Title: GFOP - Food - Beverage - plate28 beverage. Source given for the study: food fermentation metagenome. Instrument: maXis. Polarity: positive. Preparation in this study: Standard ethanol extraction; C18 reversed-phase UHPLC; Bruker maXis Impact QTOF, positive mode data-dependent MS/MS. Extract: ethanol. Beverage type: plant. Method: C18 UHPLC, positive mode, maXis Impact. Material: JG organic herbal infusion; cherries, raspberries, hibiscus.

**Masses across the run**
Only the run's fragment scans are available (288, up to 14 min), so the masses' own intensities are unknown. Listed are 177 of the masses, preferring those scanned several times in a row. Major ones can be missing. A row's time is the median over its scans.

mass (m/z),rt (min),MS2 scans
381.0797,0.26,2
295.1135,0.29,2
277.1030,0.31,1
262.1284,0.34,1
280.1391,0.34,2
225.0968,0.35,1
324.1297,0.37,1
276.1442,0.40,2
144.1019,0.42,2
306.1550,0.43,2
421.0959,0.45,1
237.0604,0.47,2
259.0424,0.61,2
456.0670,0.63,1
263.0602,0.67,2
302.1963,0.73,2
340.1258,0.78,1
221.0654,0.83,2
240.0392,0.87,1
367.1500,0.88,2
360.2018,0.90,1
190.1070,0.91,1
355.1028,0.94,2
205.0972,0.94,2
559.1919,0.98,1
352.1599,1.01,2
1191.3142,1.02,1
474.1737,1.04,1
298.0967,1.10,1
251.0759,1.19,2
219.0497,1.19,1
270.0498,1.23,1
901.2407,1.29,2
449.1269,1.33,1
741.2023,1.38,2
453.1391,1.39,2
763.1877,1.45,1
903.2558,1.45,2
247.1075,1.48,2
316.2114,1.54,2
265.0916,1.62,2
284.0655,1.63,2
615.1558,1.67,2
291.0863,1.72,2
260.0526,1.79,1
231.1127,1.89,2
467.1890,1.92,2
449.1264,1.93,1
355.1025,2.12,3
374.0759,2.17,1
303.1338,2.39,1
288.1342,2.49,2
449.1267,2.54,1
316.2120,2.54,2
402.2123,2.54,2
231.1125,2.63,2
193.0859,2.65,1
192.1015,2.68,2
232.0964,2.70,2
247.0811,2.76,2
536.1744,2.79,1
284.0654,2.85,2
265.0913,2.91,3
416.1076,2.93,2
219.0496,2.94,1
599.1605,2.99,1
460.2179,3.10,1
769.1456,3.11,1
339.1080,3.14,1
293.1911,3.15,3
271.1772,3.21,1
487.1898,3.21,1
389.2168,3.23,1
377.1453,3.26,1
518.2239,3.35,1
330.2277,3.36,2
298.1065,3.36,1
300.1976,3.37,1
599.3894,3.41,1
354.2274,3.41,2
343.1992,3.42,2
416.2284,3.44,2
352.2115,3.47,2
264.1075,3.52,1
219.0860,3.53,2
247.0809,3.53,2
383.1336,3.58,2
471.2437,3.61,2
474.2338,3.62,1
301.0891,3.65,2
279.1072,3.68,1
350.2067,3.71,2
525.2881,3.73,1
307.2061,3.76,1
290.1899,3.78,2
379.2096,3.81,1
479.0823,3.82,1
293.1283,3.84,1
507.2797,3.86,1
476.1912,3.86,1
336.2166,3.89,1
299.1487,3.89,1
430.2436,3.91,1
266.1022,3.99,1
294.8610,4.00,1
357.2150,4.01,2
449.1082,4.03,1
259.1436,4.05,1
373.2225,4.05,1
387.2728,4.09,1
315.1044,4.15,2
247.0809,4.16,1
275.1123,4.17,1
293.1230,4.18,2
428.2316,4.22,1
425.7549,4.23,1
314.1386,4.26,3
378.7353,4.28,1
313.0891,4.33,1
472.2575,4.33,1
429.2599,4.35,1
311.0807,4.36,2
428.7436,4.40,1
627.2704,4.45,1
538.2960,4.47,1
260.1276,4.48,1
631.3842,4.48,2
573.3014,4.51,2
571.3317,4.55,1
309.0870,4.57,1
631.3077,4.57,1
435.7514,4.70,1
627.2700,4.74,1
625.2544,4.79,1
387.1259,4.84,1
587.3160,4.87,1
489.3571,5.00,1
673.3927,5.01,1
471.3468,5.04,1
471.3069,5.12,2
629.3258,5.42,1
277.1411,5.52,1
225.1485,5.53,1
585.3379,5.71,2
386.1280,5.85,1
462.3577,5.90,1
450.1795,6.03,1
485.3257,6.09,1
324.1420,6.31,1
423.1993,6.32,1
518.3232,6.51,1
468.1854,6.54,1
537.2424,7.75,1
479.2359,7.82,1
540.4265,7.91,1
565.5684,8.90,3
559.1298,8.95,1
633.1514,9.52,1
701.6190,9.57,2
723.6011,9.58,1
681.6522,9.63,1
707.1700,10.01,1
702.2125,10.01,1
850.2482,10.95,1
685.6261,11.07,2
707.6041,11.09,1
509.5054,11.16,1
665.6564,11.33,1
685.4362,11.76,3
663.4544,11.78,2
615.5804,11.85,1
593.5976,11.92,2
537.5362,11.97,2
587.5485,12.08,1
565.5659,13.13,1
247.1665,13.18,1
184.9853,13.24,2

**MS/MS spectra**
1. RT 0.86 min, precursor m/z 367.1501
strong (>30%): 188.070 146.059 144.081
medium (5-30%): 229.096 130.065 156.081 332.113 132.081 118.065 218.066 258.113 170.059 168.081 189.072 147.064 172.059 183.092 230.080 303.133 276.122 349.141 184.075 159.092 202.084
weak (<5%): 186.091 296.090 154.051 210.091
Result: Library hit: 1-beta-D-Glucopyranosyl-L-tryptophan; C17H22N2O7; [M+H]+; NC(Cc1cn(C2OC(CO)C(O)C(O)C2O)c2ccccc12)C(=O)O. Class: Nucleosides, nucleotides, and analogues / Nucleoside and nucleotide analogues.
Peaks:
118.065 C8H8N+
130.065 C9H8N+ indolylmethyl (quinolinium)
132.081 C9H10N+
144.081 C10H10N+
146.059 C9H8NO+
156.081 C11H10N+
159.092 C10H11N2+ tryptophan immonium
168.081 C12H10N+ loss of C5H13NO7
170.059 C11H8NO+ loss of C6H15NO6
172.059 C7H10NO4+ loss of C10H13NO3
183.092 C12H11N2+ loss of C5H12O7
184.075 C12H10NO+ loss of C5H13NO6
186.091 C12H12NO+ loss of C5H11NO6
188.070 C11H10NO2+ loss of C6H13NO5
210.091 C14H12NO+
218.066 C8H12NO6+ loss of C9H11NO
258.113 C15H16NO3+ loss of C2H7NO4
276.122 C15H18NO4+ loss of C2H5NO3
303.133 C16H19N2O4+ loss of CH2O2 + H2O
332.113 C17H18NO6+ loss of H2O + NH3

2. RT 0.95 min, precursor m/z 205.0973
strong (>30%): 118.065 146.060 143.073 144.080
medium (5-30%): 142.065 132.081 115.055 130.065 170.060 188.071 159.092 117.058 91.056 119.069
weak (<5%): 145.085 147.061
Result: Tryptophan, C11H12N2O2, [M+H]+, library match (level 2). SMILES c12ccccc1[nH]cc2CC(N)C(=O)O No standard was run, so an isomer is possible.
Peaks:
115.055 C9H7+ loss of C2H6N2O2
117.058 C8H7N+•
118.065 C8H8N+ from *c1c[nH]c2ccccc12
130.065 C9H8N+ indolylmethyl (quinolinium)
132.081 C9H10N+ from *Cc1c[nH]c2ccccc12
142.065 C10H8N+ loss of CH5NO2
143.073 C10H9N+•
144.080 C10H10N+ loss of CH3NO2
146.060 C9H8NO+ loss of C2H5NO
159.092 C10H11N2+ tryptophan immonium
170.060 C11H8NO+ loss of H2O + NH3
188.071 C11H10NO2+ loss of NH3

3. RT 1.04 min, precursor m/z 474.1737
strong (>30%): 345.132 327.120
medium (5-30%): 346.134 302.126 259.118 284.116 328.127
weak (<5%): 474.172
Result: [M+H]+ of C20H23N7O7, probably Folinic acid, Nc1nc(=O)c2c([nH]1)NCC(CNc1ccc(C(=O)NC(CCC(=O)O)C(=O)O)cc1)N2C=O. Likely class: Carboxylic acids and derivatives.
Chance of each structure for C20H23N7O7 [M+H]+:
Folinic acid, Nc1nc(=O)c2c([nH]1)NCC(CNc1ccc(C(=O)NC(CCC(=O)O)C(=O)O)cc1)N2C=O: 74%
CN1C(=O)c2nc(N)nc(=O)n2CC1CNc1ccc(C(=O)NC(CCC(=O)O)C(=O)O)cc1: 5%
10-Formyltetrahydrofolate, Nc1nc2c(c(=O)[nH]1)NC(CN(C=O)c1ccc(C(=O)NC(CCC(=O)O)C(=O)O)cc1)CN2: 3%
not listed: 18%
Peaks:
302.126 C16H18N2O4+•
327.120 C15H15N6O3+ from *C(=O)c1ccc(NCC2CNc3[nH]c(N)nc(=O)c3N2C=O)cc1
474.172 C20H24N7O7+ (precursor)

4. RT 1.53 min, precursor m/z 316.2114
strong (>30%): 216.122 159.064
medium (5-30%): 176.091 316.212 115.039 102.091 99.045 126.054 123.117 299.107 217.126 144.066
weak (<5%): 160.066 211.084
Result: Tentatively COC(=O)CCC(=O)OCCN1C(C)(C)CC(O)CC1(C)C (C16H29NO5, [M+H]+).
Chance of each structure for C16H29NO5 [M+H]+:
COC(=O)CCC(=O)OCCN1C(C)(C)CC(O)CC1(C)C: 64%
C=C(CC(=O)OC)OOCCN1C(C)(C)CC(O)CC1(C)C: 6%
COC(=O)CCC(=O)OCCN1C(C)(C)CCC(O)C1(C)C: 3%
not listed: 27%
Peaks:
99.045 C5H7O2+
102.091 C5H12NO+
115.039 C5H7O3+
123.117 C9H15+ loss of C7H15NO5
126.054 C6H8NO2+ loss of C10H22O3
144.066 C6H10NO3+ loss of C10H20O2
176.091 C7H14NO4+ loss of C9H16O
216.122 C10H18NO4+ loss of C6H12O
316.212 C16H30NO5+ (precursor)

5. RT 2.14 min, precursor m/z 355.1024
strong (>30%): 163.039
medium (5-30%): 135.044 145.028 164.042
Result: [M+H]+ of Chlorogenic Acid (C16H18O9); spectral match. O=C(C=Cc1ccc(O)c(O)c1)OC1CC(O)(C(=O)O)CC(O)C1O Alternative with the same formula: Cryptochlorogenic acid (O=C(C=Cc1ccc(O)c(O)c1)OC1C(O)CC(O)(C(=O)O)CC1O).
Peaks:
135.044 C8H7O2+
145.028 C9H5O2+
163.039 C9H7O3+ loss of C7H12O6

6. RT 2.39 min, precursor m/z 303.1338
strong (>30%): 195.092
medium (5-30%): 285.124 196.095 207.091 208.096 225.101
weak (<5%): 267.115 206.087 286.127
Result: Tentatively Aspergillspin B, OCC(O)C(O)CC(O)c1nccc2c1[nH]c1ccccc12 (C16H18N2O4, [M+H]+). Likely class: Harmala alkaloids.
Chance of each structure for C16H18N2O4 [M+H]+:
Aspergillspin B, OCC(O)C(O)CC(O)c1nccc2c1[nH]c1ccccc12: 63%
not listed: 37%
Peaks:
195.092 C13H11N2+ loss of C3H8O4
207.091 C14H11N2+
225.101 C14H13N2O+ loss of C2H6O3

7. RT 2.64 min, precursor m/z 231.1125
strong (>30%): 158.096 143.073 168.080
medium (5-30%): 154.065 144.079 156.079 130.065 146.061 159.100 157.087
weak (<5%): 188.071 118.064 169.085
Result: Level 2: Tetrahydroharman-3-carboxylic acid | C13H14N2O2 | [M+H]+ | CC1NC(C(=O)O)Cc2c1[nH]c1ccccc21. Compound class: Alkaloids and derivatives > Harmala alkaloids.
Peaks:
118.064 C8H8N+ loss of C5H7NO2
130.065 C9H8N+ indolylmethyl (quinolinium)
143.073 C10H9N+•
146.061 C9H8NO+ loss of C4H7NO
154.065 C11H8N+ loss of C2H7NO2
158.096 C11H12N+ loss of C2H3NO2
168.080 C12H10N+ loss of CH5NO2
188.071 C11H10NO2+ loss of C2H5N

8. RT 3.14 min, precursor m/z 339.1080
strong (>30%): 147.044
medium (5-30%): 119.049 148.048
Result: Tentatively O=C(C=Cc1ccc(O)cc1)OC1CC(O)(C(=O)O)CC(O)C1O (C16H18O8, [M+H]+).
Chance of each structure for C16H18O8 [M+H]+:
O=C(C=Cc1ccc(O)cc1)OC1CC(O)(C(=O)O)CC(O)C1O: 51%
4-P-Coumaroylquinic acid, O=C(C=Cc1ccc(O)cc1)OC1C(O)CC(O)(C(=O)O)CC1O: 12%
not listed: 37%
Peaks:
119.049 C8H7O+
147.044 C9H7O2+ loss of C7H12O6

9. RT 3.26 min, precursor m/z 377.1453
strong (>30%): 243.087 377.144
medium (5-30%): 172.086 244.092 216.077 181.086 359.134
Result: Riboflavin, Cc1cc2nc3c(=O)[nH]c(=O)nc-3n(CC(O)C(O)C(O)CO)c2cc1C; C17H20N4O6, [M+H]+. No standard was run. Likely class: Pteridines and derivatives.
Chance of each structure for C17H20N4O6 [M+H]+:
Riboflavin, Cc1cc2nc3c(=O)[nH]c(=O)nc-3n(CC(O)C(O)C(O)CO)c2cc1C: 95%
not listed: 5%
Peaks:
172.086 C10H10N3+
181.086 C10H13O3+ loss of C7H8N4O3
216.077 C11H10N3O2+ loss of C6H11NO4
243.087 C12H11N4O2+ from *n1c2nc(=O)[nH]c(=O)c-2nc2cc(C)c(C)cc21
377.144 C17H21N4O6+ (precursor)

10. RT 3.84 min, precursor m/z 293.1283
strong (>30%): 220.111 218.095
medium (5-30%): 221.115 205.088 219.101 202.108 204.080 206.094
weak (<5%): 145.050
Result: [M+H]+ of C18H16N2O2, probably O=C(O)C1Cc2c([nH]c3ccccc23)C(c2ccccc2)N1.
Chance of each structure for C18H16N2O2 [M+H]+:
O=C(O)C1Cc2c([nH]c3ccccc23)C(c2ccccc2)N1: 73%
not listed: 27%
Peaks:
204.080 C15H10N+ loss of C3H7NO2
205.088 C15H11N+•
218.095 C16H12N+ loss of C2H5NO2
220.111 C16H14N+ loss of C2H3NO2

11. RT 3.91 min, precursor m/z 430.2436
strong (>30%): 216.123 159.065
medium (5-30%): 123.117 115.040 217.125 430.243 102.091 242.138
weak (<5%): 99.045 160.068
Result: [M+H]+ of C21H35NO8, probably COC(=O)CCC(=O)OCCN1C(C)(C)CC(OC(=O)CCC(=O)OC)CC1(C)C. Likely class: Carboxylic acids and derivatives.
Chance of each structure for C21H35NO8 [M+H]+:
COC(=O)CCC(=O)OCCN1C(C)(C)CC(OC(=O)CCC(=O)OC)CC1(C)C: 78%
not listed: 22%
Peaks:
99.045 C5H7O2+
102.091 C5H12NO+
115.040 C5H7O3+ from *C(=O)CCC(=O)OC
123.117 C9H15+
159.065 C7H11O4+ from *CCOC(=O)CCC(=O)OC
216.123 C10H18NO4+
242.138 C12H20NO4+ loss of C9H16O4
430.243 C21H36NO8+ (precursor)

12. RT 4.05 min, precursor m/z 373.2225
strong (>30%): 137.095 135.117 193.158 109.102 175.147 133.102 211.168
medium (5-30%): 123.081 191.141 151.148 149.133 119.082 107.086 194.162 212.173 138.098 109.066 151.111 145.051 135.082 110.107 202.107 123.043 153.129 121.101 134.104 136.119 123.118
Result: [M+H]+ of C19H32O7; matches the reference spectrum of CC1=C(CCC(C)OC2OC(CO)C(O)C(O)C2O)C(C)(C)CC(=O)C1. The isomer 2-Cyclohexen-1-one, 3-[3-(beta-D-glucopyranosyloxy)butyl]-2,4,4-trimethyl- (CC(CC=C1C(C)C(=O)CCC1(C)C)OC1OC(CO)C(O)C(O)C1O) fits about as well.
Peaks:
107.086 C8H11+
109.102 C8H13+
121.101 C9H13+
123.081 C8H11O+
135.117 C10H15+
137.095 C9H13O+
151.148 C11H19+
175.147 C13H19+ loss of C6H14O7
193.158 C13H21O+ loss of C6H12O6

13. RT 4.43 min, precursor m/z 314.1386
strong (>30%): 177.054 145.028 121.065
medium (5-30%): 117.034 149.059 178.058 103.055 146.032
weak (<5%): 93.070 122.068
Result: [M+H]+, C18H19NO4, COc1cc(C=CC(O)=NCCc2ccc(O)cc2)ccc1O, feruloyltyramine [level 2]. Compound class: Benzenoids > Phenols.
Peaks:
93.070 C7H9+
103.055 C8H7+
117.034 C8H5O+ loss of C10H15NO3
121.065 C8H9O+ from *CCc1ccc(O)cc1
145.028 C9H5O2+ loss of C9H15NO2
149.059 C9H9O2+ from *C=Cc1ccc(O)c(OC)c1
177.054 C10H9O3+ loss of C8H11NO

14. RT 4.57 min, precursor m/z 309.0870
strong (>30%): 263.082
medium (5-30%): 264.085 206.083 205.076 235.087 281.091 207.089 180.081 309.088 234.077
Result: [M+H]+ of C17H12N2O4, probably Flazin, O=C(O)c1cc2c([nH]c3ccccc32)c(-c2ccc(CO)o2)n1. Likely class: Harmala alkaloids.
Chance of each structure for C17H12N2O4 [M+H]+:
Flazin, O=C(O)c1cc2c([nH]c3ccccc32)c(-c2ccc(CO)o2)n1: 81%
not listed: 19%
Peaks:
180.081 C13H10N+ loss of C4H3NO4
205.076 C14H9N2+ loss of C3H4O4
206.083 C14H10N2+•
235.087 C15H11N2O+ loss of C2H2O3
263.082 C16H11N2O2+ loss of CH2O2
309.088 C17H13N2O4+ (precursor)

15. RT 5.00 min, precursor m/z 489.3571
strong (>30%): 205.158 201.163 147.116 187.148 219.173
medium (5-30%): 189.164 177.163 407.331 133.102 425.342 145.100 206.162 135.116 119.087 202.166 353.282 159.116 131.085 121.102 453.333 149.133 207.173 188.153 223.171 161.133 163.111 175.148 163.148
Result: [M+H]+ of C30H48O5: euscaphic acid, CC1CCC2(C(=O)O)CCC3(C)C(=CCC4C5(C)CC(O)C(O)C(C)(C)C5CCC43C)C2C1(C)O, or an isomer much like it. Likely class: Prenol lipids.
Chance of each structure for C30H48O5 [M+H]+:
euscaphic acid, CC1CCC2(C(=O)O)CCC3(C)C(=CCC4C5(C)CC(O)C(O)C(C)(C)C5CCC43C)C2C1(C)O: 50%
arjunic acid, CC1(C)CCC2(C(=O)O)CCC3(C)C(=CCC4C5(C)CC(O)C(O)C(C)(C)C5CCC43C)C2C1O: 7%
CC(C(=O)O)C1(O)CCC2C3=CCC4C5(C)CC(O)C(O)C(C)(C)C5CCC4(C)C3(C)CCC21C: 4%
CC1(C)CCC2(C(=O)O)CCC3(C)C(=CCC4C5(C)CC(O)C(O)C(C)(C)C5CCC43C)C2(O)C1: 4%
not listed: 35%
Peaks:
121.102 C9H13+
131.085 C10H11+
133.102 C10H13+
135.116 C10H15+
147.116 C11H15+
149.133 C11H17+
161.133 C12H17+
163.111 C11H15O+
163.148 C12H19+
175.148 C13H19+
177.163 C13H21+
187.148 C14H19+
189.164 C14H21+
201.163 C15H21+
205.158 C14H21O+
219.173 C15H23O+
407.331 C29H43O+
425.342 C29H45O2+ loss of CH2O2 + H2O

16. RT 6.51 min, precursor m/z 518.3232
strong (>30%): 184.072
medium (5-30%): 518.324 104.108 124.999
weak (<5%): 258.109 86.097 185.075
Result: Lipid: LPC 18:3 (C26H48NO7P, [M+H]+). The chain is known only by its carbons and double bonds.
Peaks:
86.097 C5H12N+
104.108 C5H14NO+
124.999 C2H6O4P+
184.072 C5H15NO4P+
258.109 C8H21NO6P+
518.324 C26H49NO7P+ (precursor)

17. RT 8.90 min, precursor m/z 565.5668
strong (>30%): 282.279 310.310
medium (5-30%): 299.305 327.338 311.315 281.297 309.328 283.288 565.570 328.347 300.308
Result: [M+H]+ of C36H72N2O2; a weak lead is N-[2-(hexadecanoylamino)ethyl]octadecanamide, CCCCCCCCCCCCCCCCCC(=O)NCCNC(=O)CCCCCCCCCCCCCCC or something close to it. Likely class: Fatty Acyls.
Peaks:
282.279 C18H36NO+
299.305 C18H39N2O+
310.310 C20H40NO+
565.570 C36H73N2O2+ (precursor)

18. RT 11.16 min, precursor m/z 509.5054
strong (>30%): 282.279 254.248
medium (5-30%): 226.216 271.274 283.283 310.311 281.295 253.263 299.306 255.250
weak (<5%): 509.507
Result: [M+H]+ of C32H64N2O2; a weak lead is N-[2-(tetradecanoylamino)ethyl]hexadecanamide, CCCCCCCCCCCCCCCC(=O)NCCNC(=O)CCCCCCCCCCCCC or something close to it. Likely class: Fatty Acyls.
Peaks:
226.216 C14H28NO+
253.263 C16H33N2+
254.248 C16H32NO+
271.274 C16H35N2O+
281.295 C18H37N2+
282.279 C18H36NO+
299.306 C18H39N2O+
310.311 C20H40NO+ loss of C12H25NO
509.507 C32H65N2O2+ (precursor)

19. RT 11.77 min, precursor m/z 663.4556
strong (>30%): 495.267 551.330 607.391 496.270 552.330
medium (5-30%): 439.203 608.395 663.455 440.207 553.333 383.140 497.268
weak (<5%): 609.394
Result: C42H63O4P, seen as [M+H]+. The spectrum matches Tris(2,4-di-tert-butylphenyl)phosphate, c1c(C(C)(C)C)ccc(OP(=O)(Oc2ccc(C(C)(C)C)cc2C(C)(C)C)Oc2ccc(C(C)(C)C)cc2C(C)(C)C)c1C(C)(C)C (MSI level 2).
Peaks:
383.140 C22H24O4P+
439.203 C26H32O4P+
495.267 C30H40O4P+ loss of C12H24
551.330 C34H48O4P+ loss of C8H16
607.391 C38H56O4P+ loss of C4H8
663.455 C42H64O4P+ (precursor)

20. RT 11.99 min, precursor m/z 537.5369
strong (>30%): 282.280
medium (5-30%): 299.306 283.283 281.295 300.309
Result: [M+H]+ of C34H68N2O2; a weak lead is N-[2-(hexadecanoylamino)ethyl]hexadecanamide, CCCCCCCCCCCCCCCC(=O)NCCNC(=O)CCCCCCCCCCCCCCC or something close to it. Likely class: Fatty Acyls.
Peaks:
281.295 C18H37N2+
282.280 C18H36NO+
299.306 C18H39N2O+

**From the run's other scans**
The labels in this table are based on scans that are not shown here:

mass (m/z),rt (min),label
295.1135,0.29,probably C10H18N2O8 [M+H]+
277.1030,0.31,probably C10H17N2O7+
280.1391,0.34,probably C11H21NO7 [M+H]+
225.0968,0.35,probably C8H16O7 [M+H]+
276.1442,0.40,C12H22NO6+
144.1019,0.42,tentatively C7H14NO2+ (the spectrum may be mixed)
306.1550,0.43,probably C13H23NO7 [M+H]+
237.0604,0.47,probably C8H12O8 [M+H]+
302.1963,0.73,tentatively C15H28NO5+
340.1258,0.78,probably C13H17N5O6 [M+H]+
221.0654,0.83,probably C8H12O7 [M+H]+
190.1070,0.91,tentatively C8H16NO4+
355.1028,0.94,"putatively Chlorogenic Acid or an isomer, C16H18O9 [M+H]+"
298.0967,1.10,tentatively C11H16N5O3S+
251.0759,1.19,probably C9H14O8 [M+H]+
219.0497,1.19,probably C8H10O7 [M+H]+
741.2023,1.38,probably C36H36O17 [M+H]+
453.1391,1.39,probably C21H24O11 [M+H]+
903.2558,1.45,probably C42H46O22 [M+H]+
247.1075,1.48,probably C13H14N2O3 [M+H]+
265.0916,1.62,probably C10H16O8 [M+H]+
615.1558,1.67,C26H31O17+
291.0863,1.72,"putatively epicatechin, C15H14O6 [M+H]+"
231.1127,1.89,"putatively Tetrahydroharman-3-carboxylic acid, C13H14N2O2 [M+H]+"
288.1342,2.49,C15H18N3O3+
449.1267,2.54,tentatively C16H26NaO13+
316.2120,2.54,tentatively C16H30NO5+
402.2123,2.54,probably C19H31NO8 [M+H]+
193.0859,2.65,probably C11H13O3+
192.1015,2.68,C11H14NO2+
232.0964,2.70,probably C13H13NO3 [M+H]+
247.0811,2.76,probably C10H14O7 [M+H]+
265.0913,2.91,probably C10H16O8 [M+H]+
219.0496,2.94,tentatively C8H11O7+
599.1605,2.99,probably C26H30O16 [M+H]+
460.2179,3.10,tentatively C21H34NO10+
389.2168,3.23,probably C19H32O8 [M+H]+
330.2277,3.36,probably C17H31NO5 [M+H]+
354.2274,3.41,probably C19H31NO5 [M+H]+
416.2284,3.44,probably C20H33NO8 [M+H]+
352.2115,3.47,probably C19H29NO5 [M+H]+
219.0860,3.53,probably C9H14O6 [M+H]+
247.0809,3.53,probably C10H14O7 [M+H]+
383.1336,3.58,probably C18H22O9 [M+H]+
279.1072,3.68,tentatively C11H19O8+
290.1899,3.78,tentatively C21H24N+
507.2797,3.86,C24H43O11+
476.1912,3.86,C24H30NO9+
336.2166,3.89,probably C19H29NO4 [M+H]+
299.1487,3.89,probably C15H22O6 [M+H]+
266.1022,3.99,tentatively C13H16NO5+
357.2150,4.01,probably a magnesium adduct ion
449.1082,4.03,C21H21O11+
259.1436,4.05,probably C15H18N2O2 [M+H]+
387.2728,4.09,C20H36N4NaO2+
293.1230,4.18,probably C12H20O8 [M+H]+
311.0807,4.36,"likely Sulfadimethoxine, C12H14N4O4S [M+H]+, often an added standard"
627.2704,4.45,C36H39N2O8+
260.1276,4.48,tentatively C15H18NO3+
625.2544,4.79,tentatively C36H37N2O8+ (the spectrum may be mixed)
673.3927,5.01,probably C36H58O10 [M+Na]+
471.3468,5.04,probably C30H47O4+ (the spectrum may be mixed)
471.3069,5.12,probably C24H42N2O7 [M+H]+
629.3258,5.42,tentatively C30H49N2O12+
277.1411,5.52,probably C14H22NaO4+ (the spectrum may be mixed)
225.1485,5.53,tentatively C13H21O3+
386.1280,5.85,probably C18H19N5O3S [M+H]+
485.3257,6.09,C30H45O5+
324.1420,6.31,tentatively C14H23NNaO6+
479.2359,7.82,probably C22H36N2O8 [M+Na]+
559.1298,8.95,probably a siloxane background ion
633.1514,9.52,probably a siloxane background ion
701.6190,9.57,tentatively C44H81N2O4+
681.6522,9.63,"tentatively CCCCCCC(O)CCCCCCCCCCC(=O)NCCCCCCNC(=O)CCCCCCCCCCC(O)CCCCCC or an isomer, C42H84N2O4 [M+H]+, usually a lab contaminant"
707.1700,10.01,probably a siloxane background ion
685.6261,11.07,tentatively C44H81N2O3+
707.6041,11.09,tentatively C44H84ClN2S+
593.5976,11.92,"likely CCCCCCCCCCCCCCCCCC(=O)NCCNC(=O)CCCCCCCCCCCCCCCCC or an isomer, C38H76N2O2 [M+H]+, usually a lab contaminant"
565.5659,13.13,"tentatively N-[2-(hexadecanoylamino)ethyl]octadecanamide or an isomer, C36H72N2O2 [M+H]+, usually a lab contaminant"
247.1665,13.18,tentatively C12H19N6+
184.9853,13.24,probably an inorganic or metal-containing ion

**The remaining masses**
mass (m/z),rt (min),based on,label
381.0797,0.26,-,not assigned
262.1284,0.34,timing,probably [M+H-H2O]+ of the molecule that gives 280.1391 (C11H21NO7)
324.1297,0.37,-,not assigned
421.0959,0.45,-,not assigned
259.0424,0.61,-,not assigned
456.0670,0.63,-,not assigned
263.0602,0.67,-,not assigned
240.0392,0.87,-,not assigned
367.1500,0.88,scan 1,"putatively 1-beta-D-Glucopyranosyl-L-tryptophan, C17H22N2O7 [M+H]+"
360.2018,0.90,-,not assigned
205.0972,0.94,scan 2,"putatively Tryptophan, C11H12N2O2 [M+H]+"
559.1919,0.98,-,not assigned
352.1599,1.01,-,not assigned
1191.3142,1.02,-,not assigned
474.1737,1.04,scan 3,"likely Folinic acid, C20H23N7O7 [M+H]+"
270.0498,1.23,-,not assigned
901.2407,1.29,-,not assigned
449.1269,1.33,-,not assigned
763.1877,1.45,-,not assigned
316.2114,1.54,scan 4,"tentatively COC(=O)CCC(=O)OCCN1C(C)(C)CC(O)CC1(C)C, C16H29NO5 [M+H]+, usually a lab contaminant"
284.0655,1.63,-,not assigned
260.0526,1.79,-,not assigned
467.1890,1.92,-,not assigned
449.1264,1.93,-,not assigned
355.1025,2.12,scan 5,"putatively Chlorogenic Acid or an isomer, C16H18O9 [M+H]+"
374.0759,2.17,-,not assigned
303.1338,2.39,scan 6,"tentatively Aspergillspin B, C16H18N2O4 [M+H]+"
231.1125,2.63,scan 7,"putatively Tetrahydroharman-3-carboxylic acid, C13H14N2O2 [M+H]+"
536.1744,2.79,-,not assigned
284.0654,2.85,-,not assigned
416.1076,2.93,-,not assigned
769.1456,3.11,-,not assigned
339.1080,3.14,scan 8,"tentatively O=C(C=Cc1ccc(O)cc1)OC1CC(O)(C(=O)O)CC(O)C1O, C16H18O8 [M+H]+"
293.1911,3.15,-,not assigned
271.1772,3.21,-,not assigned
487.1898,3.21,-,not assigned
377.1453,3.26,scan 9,"Riboflavin, C17H20N4O6 [M+H]+"
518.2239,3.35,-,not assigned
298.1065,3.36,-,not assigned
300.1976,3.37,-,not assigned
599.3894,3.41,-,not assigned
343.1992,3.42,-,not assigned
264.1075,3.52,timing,probably [M+NH4]+ of the molecule that gives 247.0809 (C10H14O7)
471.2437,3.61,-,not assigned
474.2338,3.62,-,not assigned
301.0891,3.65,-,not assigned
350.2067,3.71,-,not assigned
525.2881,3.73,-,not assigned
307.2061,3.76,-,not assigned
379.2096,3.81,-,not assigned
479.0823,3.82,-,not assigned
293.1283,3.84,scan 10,"likely O=C(O)C1Cc2c([nH]c3ccccc23)C(c2ccccc2)N1, C18H16N2O2 [M+H]+"
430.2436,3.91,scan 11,"likely COC(=O)CCC(=O)OCCN1C(C)(C)CC(OC(=O)CCC(=O)OC)CC1(C)C, C21H35NO8 [M+H]+, usually a lab contaminant"
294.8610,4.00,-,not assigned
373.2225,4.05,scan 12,"putatively CC1=C(CCC(C)OC2OC(CO)C(O)C(O)C2O)C(C)(C)CC(=O)C1 or an isomer, C19H32O7 [M+H]+"
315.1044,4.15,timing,probably [M+Na]+ of the molecule that gives 293.1230 (C12H20O8)
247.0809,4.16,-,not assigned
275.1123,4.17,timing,probably [M+H-H2O]+ of the molecule that gives 293.1230 (C12H20O8)
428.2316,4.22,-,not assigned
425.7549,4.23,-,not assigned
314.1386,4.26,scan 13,"putatively feruloyltyramine, C18H19NO4 [M+H]+"
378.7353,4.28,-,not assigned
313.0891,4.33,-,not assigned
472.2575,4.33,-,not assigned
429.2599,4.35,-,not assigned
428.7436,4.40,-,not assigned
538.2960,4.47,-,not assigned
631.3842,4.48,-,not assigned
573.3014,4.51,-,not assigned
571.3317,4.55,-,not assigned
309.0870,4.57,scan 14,"likely Flazin, C17H12N2O4 [M+H]+"
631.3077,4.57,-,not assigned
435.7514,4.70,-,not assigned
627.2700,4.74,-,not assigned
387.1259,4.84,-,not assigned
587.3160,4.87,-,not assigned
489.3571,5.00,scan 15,"euscaphic acid or an isomer, C30H48O5 [M+H]+"
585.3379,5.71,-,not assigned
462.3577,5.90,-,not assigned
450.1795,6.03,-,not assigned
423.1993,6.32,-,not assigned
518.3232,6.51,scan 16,"LPC 18:3, C26H48NO7P [M+H]+"
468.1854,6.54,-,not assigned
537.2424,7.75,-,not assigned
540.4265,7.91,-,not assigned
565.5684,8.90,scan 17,"tentatively N-[2-(hexadecanoylamino)ethyl]octadecanamide or an isomer, C36H72N2O2 [M+H]+, usually a lab contaminant"
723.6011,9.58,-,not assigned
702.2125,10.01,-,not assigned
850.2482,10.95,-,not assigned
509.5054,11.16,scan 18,"tentatively N-[2-(tetradecanoylamino)ethyl]hexadecanamide or an isomer, C32H64N2O2 [M+H]+, usually a lab contaminant"
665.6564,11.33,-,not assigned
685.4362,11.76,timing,"probably [M+Na]+ of the molecule that gives 663.4544 (putatively Tris(2,4-di-tert-butylphenyl)phosphate), usually a lab contaminant"
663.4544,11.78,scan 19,"putatively Tris(2,4-di-tert-butylphenyl)phosphate, C42H63O4P [M+H]+, usually a lab contaminant"
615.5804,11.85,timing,"probably [M+Na]+ of the molecule that gives 593.5976 (C38H76N2O2), usually a lab contaminant"
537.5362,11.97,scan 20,"tentatively N-[2-(hexadecanoylamino)ethyl]hexadecanamide or an isomer, C34H68N2O2 [M+H]+, usually a lab contaminant"
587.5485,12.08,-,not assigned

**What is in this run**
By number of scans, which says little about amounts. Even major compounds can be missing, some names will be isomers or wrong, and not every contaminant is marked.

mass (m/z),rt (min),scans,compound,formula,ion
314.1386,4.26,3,putatively feruloyltyramine,C18H19NO4,[M+H]+
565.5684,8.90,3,"tentatively N-[2-(hexadecanoylamino)ethyl]octadecanamide or an isomer, usually a lab contaminant",C36H72N2O2,[M+H]+
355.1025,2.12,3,putatively Chlorogenic Acid or an isomer,C16H18O9,[M+H]+
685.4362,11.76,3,"putatively Tris(2,4-di-tert-butylphenyl)phosphate, usually a lab contaminant",C42H63O4P,probably [M+Na]+
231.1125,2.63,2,putatively Tetrahydroharman-3-carboxylic acid,C13H14N2O2,[M+H]+
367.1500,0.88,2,putatively 1-beta-D-Glucopyranosyl-L-tryptophan,C17H22N2O7,[M+H]+
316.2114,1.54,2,"tentatively COC(=O)CCC(=O)OCCN1C(C)(C)CC(O)CC1(C)C, usually a lab contaminant",C16H29NO5,[M+H]+
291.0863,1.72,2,putatively epicatechin,C15H14O6,[M+H]+
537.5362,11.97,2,"tentatively N-[2-(hexadecanoylamino)ethyl]hexadecanamide or an isomer, usually a lab contaminant",C34H68N2O2,[M+H]+
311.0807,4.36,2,"likely Sulfadimethoxine, often an added standard",C12H14N4O4S,[M+H]+
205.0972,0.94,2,putatively Tryptophan,C11H12N2O2,[M+H]+
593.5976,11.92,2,"likely CCCCCCCCCCCCCCCCCC(=O)NCCNC(=O)CCCCCCCCCCCCCCCCC or an isomer, usually a lab contaminant",C38H76N2O2,[M+H]+
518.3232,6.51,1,LPC 18:3,C26H48NO7P,[M+H]+
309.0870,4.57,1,likely Flazin,C17H12N2O4,[M+H]+
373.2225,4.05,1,putatively CC1=C(CCC(C)OC2OC(CO)C(O)C(O)C2O)C(C)(C)CC(=O)C1 or an isomer,C19H32O7,[M+H]+
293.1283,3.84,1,likely O=C(O)C1Cc2c([nH]c3ccccc23)C(c2ccccc2)N1,C18H16N2O2,[M+H]+
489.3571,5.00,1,euscaphic acid or an isomer,C30H48O5,[M+H]+
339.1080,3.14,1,tentatively O=C(C=Cc1ccc(O)cc1)OC1CC(O)(C(=O)O)CC(O)C1O,C16H18O8,[M+H]+
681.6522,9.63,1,"tentatively CCCCCCC(O)CCCCCCCCCCC(=O)NCCCCCCNC(=O)CCCCCCCCCCC(O)CCCCCC or an isomer, usually a lab contaminant",C42H84N2O4,[M+H]+
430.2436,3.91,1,"likely COC(=O)CCC(=O)OCCN1C(C)(C)CC(OC(=O)CCC(=O)OC)CC1(C)C, usually a lab contaminant",C21H35NO8,[M+H]+
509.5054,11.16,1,"tentatively N-[2-(tetradecanoylamino)ethyl]hexadecanamide or an isomer, usually a lab contaminant",C32H64N2O2,[M+H]+
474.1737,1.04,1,likely Folinic acid,C20H23N7O7,[M+H]+
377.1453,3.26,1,Riboflavin,C17H20N4O6,[M+H]+
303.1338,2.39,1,tentatively Aspergillspin B,C16H18N2O4,[M+H]+